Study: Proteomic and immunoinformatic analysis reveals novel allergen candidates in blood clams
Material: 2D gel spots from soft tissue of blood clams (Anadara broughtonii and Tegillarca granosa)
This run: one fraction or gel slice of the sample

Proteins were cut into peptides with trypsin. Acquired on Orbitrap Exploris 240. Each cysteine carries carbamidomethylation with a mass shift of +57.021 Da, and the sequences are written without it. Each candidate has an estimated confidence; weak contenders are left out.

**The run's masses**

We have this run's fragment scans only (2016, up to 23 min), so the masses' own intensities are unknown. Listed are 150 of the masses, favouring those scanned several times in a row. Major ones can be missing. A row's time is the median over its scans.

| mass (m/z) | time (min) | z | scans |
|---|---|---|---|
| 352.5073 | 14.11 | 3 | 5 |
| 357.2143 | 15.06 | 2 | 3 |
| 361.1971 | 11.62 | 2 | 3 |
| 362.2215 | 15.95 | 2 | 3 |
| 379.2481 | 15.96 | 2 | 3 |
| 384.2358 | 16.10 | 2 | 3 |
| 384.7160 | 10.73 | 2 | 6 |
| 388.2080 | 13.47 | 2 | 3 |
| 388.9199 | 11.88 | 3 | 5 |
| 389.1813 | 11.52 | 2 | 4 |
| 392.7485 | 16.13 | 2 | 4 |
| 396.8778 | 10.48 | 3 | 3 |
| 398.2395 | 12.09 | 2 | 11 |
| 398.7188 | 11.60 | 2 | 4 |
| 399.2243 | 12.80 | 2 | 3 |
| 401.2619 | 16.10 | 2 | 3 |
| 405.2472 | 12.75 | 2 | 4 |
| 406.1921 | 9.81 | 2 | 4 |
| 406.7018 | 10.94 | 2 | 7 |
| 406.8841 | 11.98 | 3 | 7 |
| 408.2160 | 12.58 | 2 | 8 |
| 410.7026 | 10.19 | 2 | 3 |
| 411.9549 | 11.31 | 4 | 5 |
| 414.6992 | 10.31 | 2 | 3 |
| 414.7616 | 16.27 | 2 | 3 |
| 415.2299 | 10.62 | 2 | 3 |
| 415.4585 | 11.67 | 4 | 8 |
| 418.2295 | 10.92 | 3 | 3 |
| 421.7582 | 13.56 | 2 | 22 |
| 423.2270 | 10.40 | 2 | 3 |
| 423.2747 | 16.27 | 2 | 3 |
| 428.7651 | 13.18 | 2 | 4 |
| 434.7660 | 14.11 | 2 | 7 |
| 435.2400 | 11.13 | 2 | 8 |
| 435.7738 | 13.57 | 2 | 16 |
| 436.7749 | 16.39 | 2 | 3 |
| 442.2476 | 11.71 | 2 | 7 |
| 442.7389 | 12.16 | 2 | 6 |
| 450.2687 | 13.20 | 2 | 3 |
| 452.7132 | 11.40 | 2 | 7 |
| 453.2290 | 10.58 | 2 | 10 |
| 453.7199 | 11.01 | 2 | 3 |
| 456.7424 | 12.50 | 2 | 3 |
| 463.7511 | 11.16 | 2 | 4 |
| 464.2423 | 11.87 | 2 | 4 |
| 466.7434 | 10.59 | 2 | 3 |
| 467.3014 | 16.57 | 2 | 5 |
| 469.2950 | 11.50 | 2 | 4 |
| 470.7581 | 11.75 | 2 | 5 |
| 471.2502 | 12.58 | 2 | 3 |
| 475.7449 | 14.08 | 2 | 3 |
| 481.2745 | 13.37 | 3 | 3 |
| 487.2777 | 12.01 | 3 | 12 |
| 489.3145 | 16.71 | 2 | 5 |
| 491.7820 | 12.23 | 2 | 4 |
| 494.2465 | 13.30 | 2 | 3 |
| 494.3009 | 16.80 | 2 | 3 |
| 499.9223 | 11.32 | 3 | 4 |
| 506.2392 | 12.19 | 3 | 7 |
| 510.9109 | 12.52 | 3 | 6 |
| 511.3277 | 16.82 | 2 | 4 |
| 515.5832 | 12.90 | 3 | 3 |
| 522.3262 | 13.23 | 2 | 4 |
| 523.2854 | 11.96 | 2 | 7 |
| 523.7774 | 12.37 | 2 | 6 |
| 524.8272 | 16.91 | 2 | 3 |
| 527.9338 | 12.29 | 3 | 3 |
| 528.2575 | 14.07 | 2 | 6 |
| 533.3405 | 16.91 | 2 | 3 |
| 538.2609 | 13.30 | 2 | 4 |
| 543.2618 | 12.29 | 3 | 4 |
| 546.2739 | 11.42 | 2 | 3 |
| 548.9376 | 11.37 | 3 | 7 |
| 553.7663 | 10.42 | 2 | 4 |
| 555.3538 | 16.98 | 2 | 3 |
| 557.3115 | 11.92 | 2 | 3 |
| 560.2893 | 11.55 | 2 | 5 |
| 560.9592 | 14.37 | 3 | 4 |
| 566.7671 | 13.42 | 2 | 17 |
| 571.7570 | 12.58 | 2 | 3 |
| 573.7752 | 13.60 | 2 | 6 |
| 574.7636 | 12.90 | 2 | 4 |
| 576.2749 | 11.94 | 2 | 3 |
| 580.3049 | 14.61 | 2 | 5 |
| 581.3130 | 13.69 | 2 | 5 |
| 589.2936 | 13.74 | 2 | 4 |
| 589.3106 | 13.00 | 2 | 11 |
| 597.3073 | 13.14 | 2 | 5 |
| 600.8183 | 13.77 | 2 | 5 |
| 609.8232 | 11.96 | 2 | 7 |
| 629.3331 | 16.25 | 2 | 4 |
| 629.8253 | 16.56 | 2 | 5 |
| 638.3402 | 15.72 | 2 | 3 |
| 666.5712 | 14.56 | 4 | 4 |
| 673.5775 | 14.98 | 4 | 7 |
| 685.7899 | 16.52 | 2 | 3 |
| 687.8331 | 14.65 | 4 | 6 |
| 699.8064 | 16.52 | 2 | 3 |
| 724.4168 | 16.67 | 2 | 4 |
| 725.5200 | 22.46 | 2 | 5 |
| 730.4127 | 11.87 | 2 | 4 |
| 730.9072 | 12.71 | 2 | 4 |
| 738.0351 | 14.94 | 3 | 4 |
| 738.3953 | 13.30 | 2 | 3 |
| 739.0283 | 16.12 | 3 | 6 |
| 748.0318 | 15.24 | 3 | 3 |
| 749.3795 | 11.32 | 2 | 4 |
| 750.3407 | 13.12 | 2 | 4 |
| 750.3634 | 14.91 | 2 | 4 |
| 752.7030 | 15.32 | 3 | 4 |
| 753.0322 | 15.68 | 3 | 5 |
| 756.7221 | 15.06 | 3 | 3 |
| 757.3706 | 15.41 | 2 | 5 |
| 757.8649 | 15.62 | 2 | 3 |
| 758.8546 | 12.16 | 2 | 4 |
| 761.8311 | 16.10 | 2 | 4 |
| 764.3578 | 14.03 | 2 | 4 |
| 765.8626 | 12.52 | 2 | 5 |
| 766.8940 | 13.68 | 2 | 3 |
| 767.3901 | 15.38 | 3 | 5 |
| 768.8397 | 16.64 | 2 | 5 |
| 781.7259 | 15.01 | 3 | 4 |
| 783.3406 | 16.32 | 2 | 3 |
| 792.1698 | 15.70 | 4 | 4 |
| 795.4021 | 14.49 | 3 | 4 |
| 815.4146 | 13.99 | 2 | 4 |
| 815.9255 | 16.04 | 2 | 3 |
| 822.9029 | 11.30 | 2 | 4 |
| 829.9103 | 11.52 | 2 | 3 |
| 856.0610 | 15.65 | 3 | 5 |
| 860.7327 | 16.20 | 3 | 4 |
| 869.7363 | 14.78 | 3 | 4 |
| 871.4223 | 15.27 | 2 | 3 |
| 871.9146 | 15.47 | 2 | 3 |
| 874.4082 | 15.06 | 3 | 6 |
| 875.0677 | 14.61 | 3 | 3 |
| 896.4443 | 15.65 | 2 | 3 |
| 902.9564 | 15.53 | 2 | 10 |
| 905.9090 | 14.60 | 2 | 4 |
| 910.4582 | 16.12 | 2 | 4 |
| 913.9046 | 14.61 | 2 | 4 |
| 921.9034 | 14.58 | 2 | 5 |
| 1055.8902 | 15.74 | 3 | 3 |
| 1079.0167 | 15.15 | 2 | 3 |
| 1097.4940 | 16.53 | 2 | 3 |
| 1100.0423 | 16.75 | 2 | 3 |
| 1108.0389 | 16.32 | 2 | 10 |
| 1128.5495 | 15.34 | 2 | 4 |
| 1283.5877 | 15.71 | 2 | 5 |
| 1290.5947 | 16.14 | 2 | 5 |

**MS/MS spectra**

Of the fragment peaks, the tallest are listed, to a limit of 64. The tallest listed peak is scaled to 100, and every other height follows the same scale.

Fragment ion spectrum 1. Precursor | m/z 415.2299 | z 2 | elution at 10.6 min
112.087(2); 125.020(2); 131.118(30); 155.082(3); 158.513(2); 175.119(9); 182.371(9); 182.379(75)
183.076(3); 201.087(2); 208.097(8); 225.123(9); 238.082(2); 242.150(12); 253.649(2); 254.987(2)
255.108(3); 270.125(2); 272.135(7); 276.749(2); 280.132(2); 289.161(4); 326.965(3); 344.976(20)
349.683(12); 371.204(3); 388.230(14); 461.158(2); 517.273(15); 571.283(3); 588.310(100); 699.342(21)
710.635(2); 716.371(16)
Fragment matches:
175.119: y1 +R
289.161: y2 +N
388.230: y3 +V
517.273: y4 +E
588.310: y5 +A
716.371: y6 +Q
242.150: b2 +LQ
272.135: y2-NH3
371.204: y3-NH3
571.283: y5-NH3
699.342: y6-NH3
349.683: y6-H2O++
225.123: b2-NH3
183.076: internal AE-H2O
201.087: internal AE
112.087: imm R-NH3
Likeliest peptide: LQAEVNR, 0.99

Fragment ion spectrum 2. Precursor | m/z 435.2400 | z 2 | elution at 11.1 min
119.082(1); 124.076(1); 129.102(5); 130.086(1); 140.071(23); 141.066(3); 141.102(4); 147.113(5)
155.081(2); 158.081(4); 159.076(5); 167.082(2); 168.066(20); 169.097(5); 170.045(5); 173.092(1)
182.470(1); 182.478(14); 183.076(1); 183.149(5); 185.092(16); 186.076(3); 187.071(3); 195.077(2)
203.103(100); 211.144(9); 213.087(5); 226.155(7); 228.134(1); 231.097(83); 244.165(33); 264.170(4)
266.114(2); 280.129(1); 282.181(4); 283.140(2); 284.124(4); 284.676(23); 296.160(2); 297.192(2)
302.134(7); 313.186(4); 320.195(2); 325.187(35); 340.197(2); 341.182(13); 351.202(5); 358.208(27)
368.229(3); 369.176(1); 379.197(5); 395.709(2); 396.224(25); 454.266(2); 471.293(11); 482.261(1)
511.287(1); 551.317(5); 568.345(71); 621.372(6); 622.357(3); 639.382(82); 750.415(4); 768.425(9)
Fragment matches:
147.113: y1 +K
244.165: y2 +P
358.208: y3 +N
471.293: y4 +L
568.345: y5 +P
284.676: y5++
639.382: y6 +A
320.195: y6++
768.425: y7 +E
231.097: b2 +TE
302.134: b3 +A
129.102: y1-H2O
130.086: y1-NH3
226.155: y2-H2O
340.197: y3-H2O
341.182: y3-NH3
454.266: y4-NH3
551.317: y5-NH3
622.357: y6-NH3
750.415: y7-H2O
213.087: b2-H2O
284.124: b3-H2O
203.103: a2
141.102: internal AP-CO
169.097: internal AP
183.149: internal PL-CO
211.144: internal PL
228.134: internal LN
282.181: internal APL
325.187: internal PLN
396.224: internal APLN
Likeliest peptide: TEAPLNPK, 0.99

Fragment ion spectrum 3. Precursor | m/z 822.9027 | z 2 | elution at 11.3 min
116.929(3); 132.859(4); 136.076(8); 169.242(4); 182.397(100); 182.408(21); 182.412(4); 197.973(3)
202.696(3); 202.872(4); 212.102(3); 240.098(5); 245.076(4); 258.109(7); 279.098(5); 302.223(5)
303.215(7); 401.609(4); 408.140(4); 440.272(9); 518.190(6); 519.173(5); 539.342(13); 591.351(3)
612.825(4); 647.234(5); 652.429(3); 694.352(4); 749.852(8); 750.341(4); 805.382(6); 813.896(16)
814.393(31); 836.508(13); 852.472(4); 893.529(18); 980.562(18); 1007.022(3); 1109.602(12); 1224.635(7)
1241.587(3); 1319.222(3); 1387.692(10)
Fragment matches:
303.215: y2 +RK
440.272: y3 +H
539.342: y4 +V
652.429: y5 +I
836.508: y7 +PS
893.529: y8 +G
980.562: y9 +S
1109.602: y10 +E
1224.635: y11 +D
612.825: y11++
1387.692: y12 +Y
694.352: y12++
258.109: b2 +QE
749.852: b13++
240.098: b2-H2O
518.190: b4-H2O
519.173: b4-NH3
647.234: b5-H2O
813.896: prec-H2O++
814.393: prec-NH3++
245.076: internal DE
279.098: internal YD
408.140: internal EYD
136.076: imm Y
Likeliest peptide: QEYDESGPSIVHRK, 0.99

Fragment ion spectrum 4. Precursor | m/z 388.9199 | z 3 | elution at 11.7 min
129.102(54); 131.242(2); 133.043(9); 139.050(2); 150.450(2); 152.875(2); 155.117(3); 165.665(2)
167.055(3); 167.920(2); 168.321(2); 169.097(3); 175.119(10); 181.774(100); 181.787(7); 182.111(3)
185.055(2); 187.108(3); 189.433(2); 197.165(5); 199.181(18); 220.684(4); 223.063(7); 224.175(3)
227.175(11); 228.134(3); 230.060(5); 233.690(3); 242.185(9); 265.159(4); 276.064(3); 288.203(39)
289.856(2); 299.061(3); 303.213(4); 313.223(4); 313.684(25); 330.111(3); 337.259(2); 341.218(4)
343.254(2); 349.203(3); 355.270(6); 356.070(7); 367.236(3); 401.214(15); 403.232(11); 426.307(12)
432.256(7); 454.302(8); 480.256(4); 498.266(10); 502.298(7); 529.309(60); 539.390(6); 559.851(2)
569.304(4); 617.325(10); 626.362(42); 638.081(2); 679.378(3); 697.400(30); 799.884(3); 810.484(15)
Fragment matches:
303.213: y2 +RK
432.256: y3 +E
529.309: y4 +P
265.159: y4++
626.362: y5 +P
313.684: y5++
697.400: y6 +A
349.203: y6++
810.484: y7 +I
242.185: b2 +IK
355.270: b3 +I
539.390: b5 +IA
129.102: y1-H2O
224.175: b2-H2O
337.259: b3-H2O
426.307: internal KIIA
480.256: internal PPER
Likeliest peptide: IKIIAPPERK, 0.85; alternatively IKILAPPERK, 0.10
I/L variants: identical fragment masses.

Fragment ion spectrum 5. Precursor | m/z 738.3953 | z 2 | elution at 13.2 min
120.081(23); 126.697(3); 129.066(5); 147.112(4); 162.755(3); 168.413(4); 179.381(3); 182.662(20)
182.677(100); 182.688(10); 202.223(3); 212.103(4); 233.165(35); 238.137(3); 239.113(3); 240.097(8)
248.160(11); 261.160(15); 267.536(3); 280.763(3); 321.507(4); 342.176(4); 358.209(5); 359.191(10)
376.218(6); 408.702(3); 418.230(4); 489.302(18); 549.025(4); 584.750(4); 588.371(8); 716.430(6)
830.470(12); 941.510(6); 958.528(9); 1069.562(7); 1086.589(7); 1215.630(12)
Fragment matches:
147.112: y1 +K
248.160: y2 +T
376.218: y3 +Q
489.302: y4 +L
588.371: y5 +V
716.430: y6 +Q
830.470: y7 +N
958.528: y8 +Q
1086.589: y9 +Q
1215.630: y10 +E
261.160: b2 +FL
358.209: y3-H2O
359.191: y3-NH3
941.510: y8-NH3
1069.562: y9-NH3
233.165: a2
342.176: internal NQV
120.081: imm F
Likeliest peptide: FLEQQNQVLQTK, 0.99

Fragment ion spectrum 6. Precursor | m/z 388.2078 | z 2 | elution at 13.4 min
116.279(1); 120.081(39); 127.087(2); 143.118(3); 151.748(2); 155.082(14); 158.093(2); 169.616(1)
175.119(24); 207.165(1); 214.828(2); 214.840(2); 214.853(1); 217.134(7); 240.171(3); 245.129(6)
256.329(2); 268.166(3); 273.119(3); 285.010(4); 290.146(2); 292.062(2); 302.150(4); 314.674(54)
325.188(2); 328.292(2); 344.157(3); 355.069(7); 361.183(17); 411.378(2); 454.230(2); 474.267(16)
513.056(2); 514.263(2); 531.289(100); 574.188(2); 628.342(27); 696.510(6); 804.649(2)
Fragment matches:
175.119: y1 +R
290.146: y2 +D
361.183: y3 +A
474.267: y4 +I
531.289: y5 +G
628.342: y6 +P
314.674: y6++
245.129: b2 +FP
302.150: b3 +G
158.093: y1-NH3
273.119: y2-NH3
344.157: y3-NH3
514.263: y5-NH3
217.134: a2
127.087: internal PG-CO
155.082: internal PG
268.166: internal PGI
454.230: internal PGIAD
120.081: imm F
Likeliest peptide: FPGIADR, 0.99

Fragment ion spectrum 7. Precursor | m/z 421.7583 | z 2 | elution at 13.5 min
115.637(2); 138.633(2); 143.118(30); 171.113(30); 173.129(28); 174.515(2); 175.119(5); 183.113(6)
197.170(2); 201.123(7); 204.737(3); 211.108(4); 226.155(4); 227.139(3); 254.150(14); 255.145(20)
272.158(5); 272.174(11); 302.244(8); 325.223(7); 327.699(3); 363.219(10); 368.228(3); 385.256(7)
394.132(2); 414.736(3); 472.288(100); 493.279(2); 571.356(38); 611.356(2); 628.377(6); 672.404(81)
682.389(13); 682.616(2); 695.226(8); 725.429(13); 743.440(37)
Fragment matches:
175.119: y1 +R
272.174: y2 +P
385.256: y3 +L
472.288: y4 +S
571.356: y5 +V
672.404: y6 +T
743.440: y7 +A
171.113: b2 +VA
272.158: b3 +T
255.145: y2-NH3
368.228: y3-NH3
327.699: y6-H2O++
725.429: y7-H2O
363.219: y7-H2O++
254.150: b3-H2O
143.118: a2
173.129: internal TV-CO
183.113: internal TV-H2O
201.123: internal TV
Likeliest peptide: VATVSLPR, 0.99

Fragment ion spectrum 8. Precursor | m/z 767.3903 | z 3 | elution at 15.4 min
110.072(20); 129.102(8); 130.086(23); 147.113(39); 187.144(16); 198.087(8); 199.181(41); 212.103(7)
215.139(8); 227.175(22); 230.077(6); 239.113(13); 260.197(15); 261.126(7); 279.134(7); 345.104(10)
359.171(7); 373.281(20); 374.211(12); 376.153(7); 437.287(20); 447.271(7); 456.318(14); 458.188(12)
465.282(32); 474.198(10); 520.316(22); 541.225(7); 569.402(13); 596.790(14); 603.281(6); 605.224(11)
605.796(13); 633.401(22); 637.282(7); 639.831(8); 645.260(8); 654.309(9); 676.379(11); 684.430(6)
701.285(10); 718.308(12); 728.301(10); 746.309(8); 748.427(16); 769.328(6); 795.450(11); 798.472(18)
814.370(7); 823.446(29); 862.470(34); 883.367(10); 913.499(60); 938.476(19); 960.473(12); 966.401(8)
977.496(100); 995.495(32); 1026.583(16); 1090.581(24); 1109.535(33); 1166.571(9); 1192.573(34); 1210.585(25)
Fragment matches:
147.113: y1 +K
260.197: y2 +I
373.281: y3 +L
187.144: y3++
520.316: y4 +M(+15.99)
633.401: y5 +I
748.427: y6 +D
862.470: y7 +N
977.496: y8 +D
1090.581: y9 +L
227.175: b2 +II
465.282: b4 +TH
676.379: b6 +PN
823.446: b7 +F
938.476: b8 +N(+0.98)
995.495: b9 +G
1109.535: b10 +N
1210.585: b11 +T
605.796: b11++
129.102: y1-H2O
130.086: y1-NH3
456.318: y4-CH4SO
569.402: y5-CH4SO
684.430: y6-CH4SO
798.472: y7-CH4SO
913.499: y8-CH4SO
960.473: y8-NH3
1026.583: y9-CH4SO
447.271: b4-H2O
1192.573: b11-H2O
596.790: b11-H2O++
199.181: a2
437.287: a4
795.450: a7
212.103: internal PN
215.139: internal IT
230.077: internal DN
239.113: internal TH
261.126: internal IM(+15.99)
345.104: internal DND
359.171: internal PNF
374.211: internal IM(+15.99)L
376.153: internal DIM(+15.99)
458.188: internal LDND
474.198: internal PNFN(+0.98)
645.260: internal PNFN(+0.98)GN
110.072: imm H
Likeliest peptide: IITHPNFN(+0.98)GNTLDNDIM(+15.99)LIK, 0.99

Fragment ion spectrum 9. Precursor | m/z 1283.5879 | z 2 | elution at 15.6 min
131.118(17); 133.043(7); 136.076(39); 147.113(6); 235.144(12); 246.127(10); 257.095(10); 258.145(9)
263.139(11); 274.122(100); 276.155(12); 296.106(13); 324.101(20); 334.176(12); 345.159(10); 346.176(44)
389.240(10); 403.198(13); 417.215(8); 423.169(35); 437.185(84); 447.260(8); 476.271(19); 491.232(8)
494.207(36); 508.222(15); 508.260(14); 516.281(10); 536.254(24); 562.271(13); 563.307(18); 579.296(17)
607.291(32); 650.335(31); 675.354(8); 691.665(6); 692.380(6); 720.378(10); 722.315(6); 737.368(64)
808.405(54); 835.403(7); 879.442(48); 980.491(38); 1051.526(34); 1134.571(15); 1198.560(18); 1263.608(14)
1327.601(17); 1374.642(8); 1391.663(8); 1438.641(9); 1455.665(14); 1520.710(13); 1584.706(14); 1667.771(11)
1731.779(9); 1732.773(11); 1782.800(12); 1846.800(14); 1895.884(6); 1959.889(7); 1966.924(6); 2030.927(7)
Fragment matches:
147.113: y1 +K
276.155: y2 +E
389.240: y3 +L
476.271: y4 +S
563.307: y5 +S
650.335: y6 +S
737.368: y7 +S
808.405: y8 +A
879.442: y9 +A
980.491: y10 +T
1051.526: y11 +A
1198.560: y12 +M(+15.99)
1327.601: y13 +E
1455.665: y14 +Q
1584.706: y15 +E
1731.779: y16 +F
1846.800: y17 +D
1959.889: y18 +L
2030.927: y19 +A
274.122: b2 +LC
437.185: b3 +Y
536.254: b4 +V
607.291: b5 +A
720.378: b6 +L
835.403: b7 +D
258.145: y2-H2O
1134.571: y12-CH4SO
1263.608: y13-CH4SO
1391.663: y14-CH4SO
1438.641: y14-NH3
1520.710: y15-CH4SO
1667.771: y16-CH4SO
1782.800: y17-CH4SO
1895.884: y18-CH4SO
1966.924: y19-CH4SO
246.127: a2
508.260: a4
579.296: a5
692.380: a6
235.144: internal YV-CO
263.139: internal YV
296.106: internal CY-CO
324.101: internal CY
334.176: internal YVA
423.169: internal CYV
447.260: internal YVAL
494.207: internal CYVA
133.043: imm C(cam)
136.076: imm Y
1732.773: y16 iso1
Likeliest peptide: LCYVALDFEQEM(+15.99)ATAASSSSLEK, 0.98

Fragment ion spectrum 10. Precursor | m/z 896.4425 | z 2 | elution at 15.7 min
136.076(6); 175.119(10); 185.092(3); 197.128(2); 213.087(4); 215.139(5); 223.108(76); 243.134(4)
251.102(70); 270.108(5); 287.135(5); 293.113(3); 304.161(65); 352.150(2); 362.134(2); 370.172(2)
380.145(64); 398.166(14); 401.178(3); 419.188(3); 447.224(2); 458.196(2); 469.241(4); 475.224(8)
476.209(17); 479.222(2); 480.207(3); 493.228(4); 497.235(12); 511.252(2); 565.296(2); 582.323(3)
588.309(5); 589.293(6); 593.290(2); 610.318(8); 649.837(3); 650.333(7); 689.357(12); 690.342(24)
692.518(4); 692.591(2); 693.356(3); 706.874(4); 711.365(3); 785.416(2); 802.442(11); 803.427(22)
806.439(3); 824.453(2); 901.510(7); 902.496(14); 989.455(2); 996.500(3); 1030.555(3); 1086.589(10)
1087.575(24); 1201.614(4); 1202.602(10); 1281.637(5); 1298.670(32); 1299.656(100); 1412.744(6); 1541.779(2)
Fragment matches:
175.119: y1 +R
304.161: y2 +E
419.188: y3 +D
476.209: y4 +G
589.293: y5 +I
690.342: y6 +T
803.427: y7 +I
902.496: y8 +V
1030.555: y9 +Q
1087.575: y10 +G
1202.602: y11 +D
1299.656: y12 +P
650.333: y12++
1412.744: y13 +L
706.874: y13++
1541.779: y14 +E
251.102: b2 +SY
380.145: b3 +E
493.228: b4 +L
989.455: b9
287.135: y2-NH3
401.178: y3-H2O
458.196: y4-H2O
785.416: y7-H2O
593.290: y11-NH3++
1281.637: y12-H2O
362.134: b3-H2O
1298.670: b12-H2O
223.108: a2
352.150: a3
185.092: internal PD-CO
197.128: internal IT-H2O
213.087: internal PD
215.139: internal IT
243.134: internal EL
270.108: internal PDG
293.113: internal YE
398.166: internal PDGQ
497.235: internal PDGQV
610.318: internal PDGQVI
136.076: imm Y
Likeliest peptide: SYELPDGQVITIGDER, 0.99

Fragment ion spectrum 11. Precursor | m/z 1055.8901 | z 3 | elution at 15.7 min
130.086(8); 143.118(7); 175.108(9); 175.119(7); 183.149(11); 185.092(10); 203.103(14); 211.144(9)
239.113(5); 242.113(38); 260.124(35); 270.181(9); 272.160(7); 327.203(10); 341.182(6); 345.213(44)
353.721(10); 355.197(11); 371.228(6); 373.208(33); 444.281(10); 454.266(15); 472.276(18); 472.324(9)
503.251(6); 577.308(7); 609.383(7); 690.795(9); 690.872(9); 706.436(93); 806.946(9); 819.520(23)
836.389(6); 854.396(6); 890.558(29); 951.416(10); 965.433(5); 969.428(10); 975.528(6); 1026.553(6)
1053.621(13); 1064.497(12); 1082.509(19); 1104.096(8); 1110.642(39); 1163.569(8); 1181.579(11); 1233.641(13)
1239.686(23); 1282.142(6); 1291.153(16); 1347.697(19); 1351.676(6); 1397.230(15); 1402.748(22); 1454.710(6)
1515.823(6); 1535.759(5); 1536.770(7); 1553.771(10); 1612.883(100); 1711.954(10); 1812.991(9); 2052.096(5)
Fragment matches:
175.119: y1 +R
472.324: y4 +AIL
609.383: y5 +H
706.436: y6 +P
353.721: y6++
819.520: y7 +L
890.558: y8 +A
1053.621: y9 +Y
1110.642: y10 +G
1239.686: y11 +E
1402.748: y12 +Y
1515.823: y13 +I
1612.883: y14 +P
806.946: y14++
1711.954: y15 +V
1812.991: y16 +T
975.528: y17++ +H
1104.096: y20++ +GVT
1233.641: y23++ +SGD
1291.153: y24++ +D
1397.230: y26++ +VL
203.103: b2 +TT
260.124: b3 +G
373.208: b4 +I
472.276: b5 +V
1454.710: b15
1553.771: b16 +V
1282.142: y24-H2O++
185.092: b2-H2O
242.113: b3-H2O
355.197: b4-H2O
454.266: b5-H2O
1535.759: b16-H2O
175.108: a2
345.213: a4
444.281: a5
183.149: internal PI-CO
211.144: internal PI
239.113: internal TH
270.181: internal GIV
272.160: internal TGI
371.228: internal TGIV
503.251: internal PIYE
1536.770: b16-H2O iso1
Likeliest peptide: TTGIVLDSGDGVTHTVPIYEGYALPHAILR, 0.95

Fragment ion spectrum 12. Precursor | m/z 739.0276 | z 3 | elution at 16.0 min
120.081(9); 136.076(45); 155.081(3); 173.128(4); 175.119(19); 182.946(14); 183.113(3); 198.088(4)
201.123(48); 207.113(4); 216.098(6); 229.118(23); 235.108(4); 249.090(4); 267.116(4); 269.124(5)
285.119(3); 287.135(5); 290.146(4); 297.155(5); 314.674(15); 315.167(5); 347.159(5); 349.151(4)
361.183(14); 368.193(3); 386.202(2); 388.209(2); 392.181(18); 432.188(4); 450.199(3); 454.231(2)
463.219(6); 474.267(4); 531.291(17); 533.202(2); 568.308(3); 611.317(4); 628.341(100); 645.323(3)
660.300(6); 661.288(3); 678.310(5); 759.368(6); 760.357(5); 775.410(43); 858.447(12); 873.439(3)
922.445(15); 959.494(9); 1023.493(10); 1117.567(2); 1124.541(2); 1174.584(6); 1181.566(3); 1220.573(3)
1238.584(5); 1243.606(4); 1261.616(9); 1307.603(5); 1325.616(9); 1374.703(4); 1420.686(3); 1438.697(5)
Against scan 6, the neutral mass is about 1439.66 Da heavier. The peaks in common include that scan's y1, y2, y3, y4, y5, y6 and y6++.
Fragment matches:
175.119: y1 +R
290.146: y2 +D
361.183: y3 +A
474.267: y4 +I
531.291: y5 +G
628.341: y6 +P
314.674: y6++
775.410: y7 +F
388.209: y7++
922.445: y8 +M(+15.99)
1023.493: y9 +T
1124.541: y10 +T
1181.566: y11 +G
1238.584: y12 +G
1325.616: y13 +S
1438.697: y14 +L
229.118: b2 +DL
392.181: b3 +Y
463.219: b4 +A
678.310: b6 +NT
611.317: y6-NH3
858.447: y8-CH4SO
959.494: y9-CH4SO
1117.567: y11-CH4SO
1220.573: y12-H2O
1261.616: y13-CH4SO
1307.603: y13-H2O
1374.703: y14-CH4SO
1420.686: y14-H2O
660.300: b6-H2O
661.288: b6-NH3
759.368: b7-H2O
760.357: b7-NH3
873.439: b8-NH3
1174.584: b12-H2O
201.123: a2
155.081: internal PG
198.088: internal NT-H2O
207.113: internal YA-CO
216.098: internal NT
235.108: internal YA
249.090: internal TM(+15.99)
269.124: internal ANT-H2O
287.135: internal ANT
297.155: internal NTV-H2O
315.167: internal NTV
349.151: internal YAN
386.202: internal ANTV
450.199: internal YANT
454.231: internal PGIAD
120.081: imm F
136.076: imm Y
Likeliest peptide: DLYANTVLSGGTTM(+15.99)FPGIADR, 0.99

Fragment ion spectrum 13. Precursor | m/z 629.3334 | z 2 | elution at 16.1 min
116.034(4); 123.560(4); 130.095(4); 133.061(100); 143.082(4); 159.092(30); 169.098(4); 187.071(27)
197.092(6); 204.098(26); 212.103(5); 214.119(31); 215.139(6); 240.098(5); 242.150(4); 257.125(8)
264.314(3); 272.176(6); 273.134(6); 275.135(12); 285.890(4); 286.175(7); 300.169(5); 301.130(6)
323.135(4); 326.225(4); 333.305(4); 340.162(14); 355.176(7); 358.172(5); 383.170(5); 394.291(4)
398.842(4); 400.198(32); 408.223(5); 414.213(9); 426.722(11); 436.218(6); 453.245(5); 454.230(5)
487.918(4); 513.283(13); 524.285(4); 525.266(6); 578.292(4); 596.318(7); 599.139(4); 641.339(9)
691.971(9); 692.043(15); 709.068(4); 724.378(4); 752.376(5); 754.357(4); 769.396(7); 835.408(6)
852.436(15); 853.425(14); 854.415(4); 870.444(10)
Fragment matches:
133.061: y1 +N
204.098: y2 +A
275.135: y3 +A
214.119: b2 +VN
400.198: b3 +W
513.283: b4 +I
641.339: b5 +Q
769.396: b6 +Q
870.444: b7 +T
116.034: y1-NH3
187.071: y2-NH3
257.125: y3-H2O
197.092: b2-NH3
383.170: b3-NH3
752.376: b6-NH3
852.436: b7-H2O
853.425: b7-NH3
143.082: internal AA
215.139: internal TI
242.150: internal IQ
272.176: internal WI-CO
273.134: internal NW-CO
286.175: internal TIA
300.169: internal WI
301.130: internal NW
340.162: internal QQT-H2O
358.172: internal QQT
414.213: internal NWI
159.092: imm W
Likeliest peptide: VNWIQQTIAAN, 0.99

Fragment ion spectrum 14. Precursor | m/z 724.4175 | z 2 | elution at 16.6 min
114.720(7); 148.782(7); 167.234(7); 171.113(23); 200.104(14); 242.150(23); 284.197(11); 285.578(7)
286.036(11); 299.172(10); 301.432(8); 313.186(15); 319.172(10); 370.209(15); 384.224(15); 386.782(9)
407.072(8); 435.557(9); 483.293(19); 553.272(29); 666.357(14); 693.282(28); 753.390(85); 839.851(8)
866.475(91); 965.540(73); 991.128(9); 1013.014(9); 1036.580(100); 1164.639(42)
Fragment matches:
319.172: y3 +SGR
553.272: y5 +YA
666.357: y6 +L
753.390: y7 +S
866.475: y8 +L
965.540: y9 +V
1036.580: y10 +A
1164.639: y11 +Q
171.113: b2 +VA
284.197: b3 +I
483.293: b5 +QA
200.104: internal QA
242.150: internal IQ
299.172: internal QAV
313.186: internal AIQ
384.224: internal AIQA
Likeliest peptide: VAIQAVLSLYASGR, 0.99

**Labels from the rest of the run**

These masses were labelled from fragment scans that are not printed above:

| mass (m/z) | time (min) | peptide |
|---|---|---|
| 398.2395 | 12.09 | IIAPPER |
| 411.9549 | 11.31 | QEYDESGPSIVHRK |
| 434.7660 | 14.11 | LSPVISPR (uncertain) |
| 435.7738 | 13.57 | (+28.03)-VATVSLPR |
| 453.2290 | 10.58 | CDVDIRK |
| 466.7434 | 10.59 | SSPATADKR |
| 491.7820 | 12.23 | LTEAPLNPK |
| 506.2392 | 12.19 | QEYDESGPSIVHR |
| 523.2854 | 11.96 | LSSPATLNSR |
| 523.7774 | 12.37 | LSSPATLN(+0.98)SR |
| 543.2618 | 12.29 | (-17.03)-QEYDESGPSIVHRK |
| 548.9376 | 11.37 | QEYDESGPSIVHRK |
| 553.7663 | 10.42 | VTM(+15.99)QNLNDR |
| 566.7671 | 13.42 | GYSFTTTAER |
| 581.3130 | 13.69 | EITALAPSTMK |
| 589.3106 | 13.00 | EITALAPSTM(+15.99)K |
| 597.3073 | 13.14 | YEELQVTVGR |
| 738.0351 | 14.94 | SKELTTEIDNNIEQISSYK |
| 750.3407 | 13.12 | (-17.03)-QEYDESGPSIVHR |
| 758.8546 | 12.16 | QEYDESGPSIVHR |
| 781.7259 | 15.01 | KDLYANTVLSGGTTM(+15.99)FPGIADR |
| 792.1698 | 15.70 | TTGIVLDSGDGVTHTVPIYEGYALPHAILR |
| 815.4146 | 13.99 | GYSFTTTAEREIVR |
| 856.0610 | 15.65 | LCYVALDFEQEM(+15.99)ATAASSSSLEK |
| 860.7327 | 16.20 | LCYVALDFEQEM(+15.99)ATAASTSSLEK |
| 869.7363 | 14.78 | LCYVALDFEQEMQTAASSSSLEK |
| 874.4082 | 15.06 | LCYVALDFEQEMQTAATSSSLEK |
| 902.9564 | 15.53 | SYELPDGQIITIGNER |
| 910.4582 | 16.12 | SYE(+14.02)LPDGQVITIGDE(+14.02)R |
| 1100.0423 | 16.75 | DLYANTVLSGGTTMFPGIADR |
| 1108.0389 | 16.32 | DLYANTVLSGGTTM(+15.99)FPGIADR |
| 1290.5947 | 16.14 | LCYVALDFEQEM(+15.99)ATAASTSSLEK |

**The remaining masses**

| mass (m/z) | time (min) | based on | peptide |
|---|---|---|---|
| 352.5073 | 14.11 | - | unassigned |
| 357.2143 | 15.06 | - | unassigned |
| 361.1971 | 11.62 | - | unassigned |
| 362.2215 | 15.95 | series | likely a PEG-type polymer or detergent, one of a series 44.026 Da apart in neutral mass |
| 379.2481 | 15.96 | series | likely a PEG-type polymer or detergent, one of a series 44.026 Da apart in neutral mass |
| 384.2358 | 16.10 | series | likely a PEG-type polymer or detergent, one of a series 44.026 Da apart in neutral mass |
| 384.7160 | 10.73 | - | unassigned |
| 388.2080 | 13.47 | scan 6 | FPGIADR |
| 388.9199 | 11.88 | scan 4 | IKIIAPPERK |
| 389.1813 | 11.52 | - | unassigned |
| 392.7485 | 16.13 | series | likely a PEG-type polymer or detergent, one of a series 44.026 Da apart in neutral mass |
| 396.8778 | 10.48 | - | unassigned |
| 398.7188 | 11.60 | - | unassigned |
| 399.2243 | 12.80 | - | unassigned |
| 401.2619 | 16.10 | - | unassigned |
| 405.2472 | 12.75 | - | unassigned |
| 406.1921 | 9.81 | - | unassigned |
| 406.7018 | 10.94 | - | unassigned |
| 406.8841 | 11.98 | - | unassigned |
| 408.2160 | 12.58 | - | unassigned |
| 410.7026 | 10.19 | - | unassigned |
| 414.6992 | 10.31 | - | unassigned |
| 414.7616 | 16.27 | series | likely a PEG-type polymer or detergent, one of a series 44.026 Da apart in neutral mass |
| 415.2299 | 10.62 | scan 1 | LQAEVNR |
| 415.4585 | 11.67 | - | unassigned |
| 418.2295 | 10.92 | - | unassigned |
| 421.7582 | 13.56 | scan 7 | VATVSLPR |
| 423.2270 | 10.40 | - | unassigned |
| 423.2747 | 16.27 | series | likely a PEG-type polymer or detergent, one of a series 44.026 Da apart in neutral mass |
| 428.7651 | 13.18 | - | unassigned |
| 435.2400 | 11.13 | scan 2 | TEAPLNPK |
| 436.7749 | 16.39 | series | likely a PEG-type polymer or detergent, one of a series 44.026 Da apart in neutral mass |
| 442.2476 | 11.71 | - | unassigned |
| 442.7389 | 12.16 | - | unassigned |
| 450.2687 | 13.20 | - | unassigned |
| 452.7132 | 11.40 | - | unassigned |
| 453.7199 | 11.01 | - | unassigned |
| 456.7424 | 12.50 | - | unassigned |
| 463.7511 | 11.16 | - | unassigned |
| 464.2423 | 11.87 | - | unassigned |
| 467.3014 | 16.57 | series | likely a PEG-type polymer or detergent, one of a series 44.026 Da apart in neutral mass |
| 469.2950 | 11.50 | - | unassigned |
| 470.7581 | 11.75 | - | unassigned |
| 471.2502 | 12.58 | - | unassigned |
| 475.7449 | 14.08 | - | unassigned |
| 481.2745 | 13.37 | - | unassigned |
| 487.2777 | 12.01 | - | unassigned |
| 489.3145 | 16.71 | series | likely a PEG-type polymer or detergent, one of a series 44.026 Da apart in neutral mass |
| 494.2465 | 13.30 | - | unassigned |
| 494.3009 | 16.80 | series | likely a PEG-type polymer or detergent, one of a series 44.026 Da apart in neutral mass |
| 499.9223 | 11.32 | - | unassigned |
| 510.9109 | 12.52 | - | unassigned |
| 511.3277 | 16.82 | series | likely a PEG-type polymer or detergent, one of a series 44.026 Da apart in neutral mass |
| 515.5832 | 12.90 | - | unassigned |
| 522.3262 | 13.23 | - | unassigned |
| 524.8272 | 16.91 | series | likely a PEG-type polymer or detergent, one of a series 44.026 Da apart in neutral mass |
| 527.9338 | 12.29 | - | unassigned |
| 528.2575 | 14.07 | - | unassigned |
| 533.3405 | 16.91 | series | likely a PEG-type polymer or detergent, one of a series 44.026 Da apart in neutral mass |
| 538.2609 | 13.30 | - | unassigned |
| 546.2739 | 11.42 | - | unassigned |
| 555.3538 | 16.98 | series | likely a PEG-type polymer or detergent, one of a series 44.026 Da apart in neutral mass |
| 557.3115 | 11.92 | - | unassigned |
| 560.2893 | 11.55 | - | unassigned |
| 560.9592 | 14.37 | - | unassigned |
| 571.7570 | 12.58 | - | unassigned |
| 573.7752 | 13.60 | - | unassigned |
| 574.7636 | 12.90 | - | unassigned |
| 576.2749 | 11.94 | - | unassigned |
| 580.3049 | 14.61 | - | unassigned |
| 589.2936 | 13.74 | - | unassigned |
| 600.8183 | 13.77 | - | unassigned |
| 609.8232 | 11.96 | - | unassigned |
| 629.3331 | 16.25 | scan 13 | VNWIQQTIAAN |
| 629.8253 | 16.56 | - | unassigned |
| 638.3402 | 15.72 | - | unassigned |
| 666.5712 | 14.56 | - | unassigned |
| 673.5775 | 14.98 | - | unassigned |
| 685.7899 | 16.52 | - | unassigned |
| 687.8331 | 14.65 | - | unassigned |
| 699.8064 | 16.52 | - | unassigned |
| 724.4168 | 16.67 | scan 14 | VAIQAVLSLYASGR |
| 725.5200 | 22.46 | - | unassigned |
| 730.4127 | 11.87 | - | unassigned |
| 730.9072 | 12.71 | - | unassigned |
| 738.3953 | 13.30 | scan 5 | FLEQQNQVLQTK |
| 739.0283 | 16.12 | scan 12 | DLYANTVLSGGTTM(+15.99)FPGIADR |
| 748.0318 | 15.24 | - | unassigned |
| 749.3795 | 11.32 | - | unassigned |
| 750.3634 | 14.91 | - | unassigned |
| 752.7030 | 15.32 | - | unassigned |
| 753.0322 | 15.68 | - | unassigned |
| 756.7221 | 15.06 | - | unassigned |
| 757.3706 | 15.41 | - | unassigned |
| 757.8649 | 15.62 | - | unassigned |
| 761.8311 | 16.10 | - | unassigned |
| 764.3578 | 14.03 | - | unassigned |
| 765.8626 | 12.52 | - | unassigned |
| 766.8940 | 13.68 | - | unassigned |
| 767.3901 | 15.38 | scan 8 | IITHPNFN(+0.98)GNTLDNDIM(+15.99)LIK |
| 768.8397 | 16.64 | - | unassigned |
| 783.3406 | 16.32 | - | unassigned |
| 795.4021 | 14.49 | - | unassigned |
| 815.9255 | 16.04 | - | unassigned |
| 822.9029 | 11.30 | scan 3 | QEYDESGPSIVHRK |
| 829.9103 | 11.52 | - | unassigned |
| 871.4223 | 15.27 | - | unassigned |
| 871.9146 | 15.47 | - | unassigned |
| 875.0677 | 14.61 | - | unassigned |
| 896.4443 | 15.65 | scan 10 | SYELPDGQVITIGDER |
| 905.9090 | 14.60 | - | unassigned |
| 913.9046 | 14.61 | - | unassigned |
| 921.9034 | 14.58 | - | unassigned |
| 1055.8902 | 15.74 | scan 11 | TTGIVLDSGDGVTHTVPIYEGYALPHAILR |
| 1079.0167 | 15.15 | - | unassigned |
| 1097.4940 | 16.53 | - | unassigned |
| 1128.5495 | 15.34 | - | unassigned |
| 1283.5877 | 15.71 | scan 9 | LCYVALDFEQEM(+15.99)ATAASSSSLEK |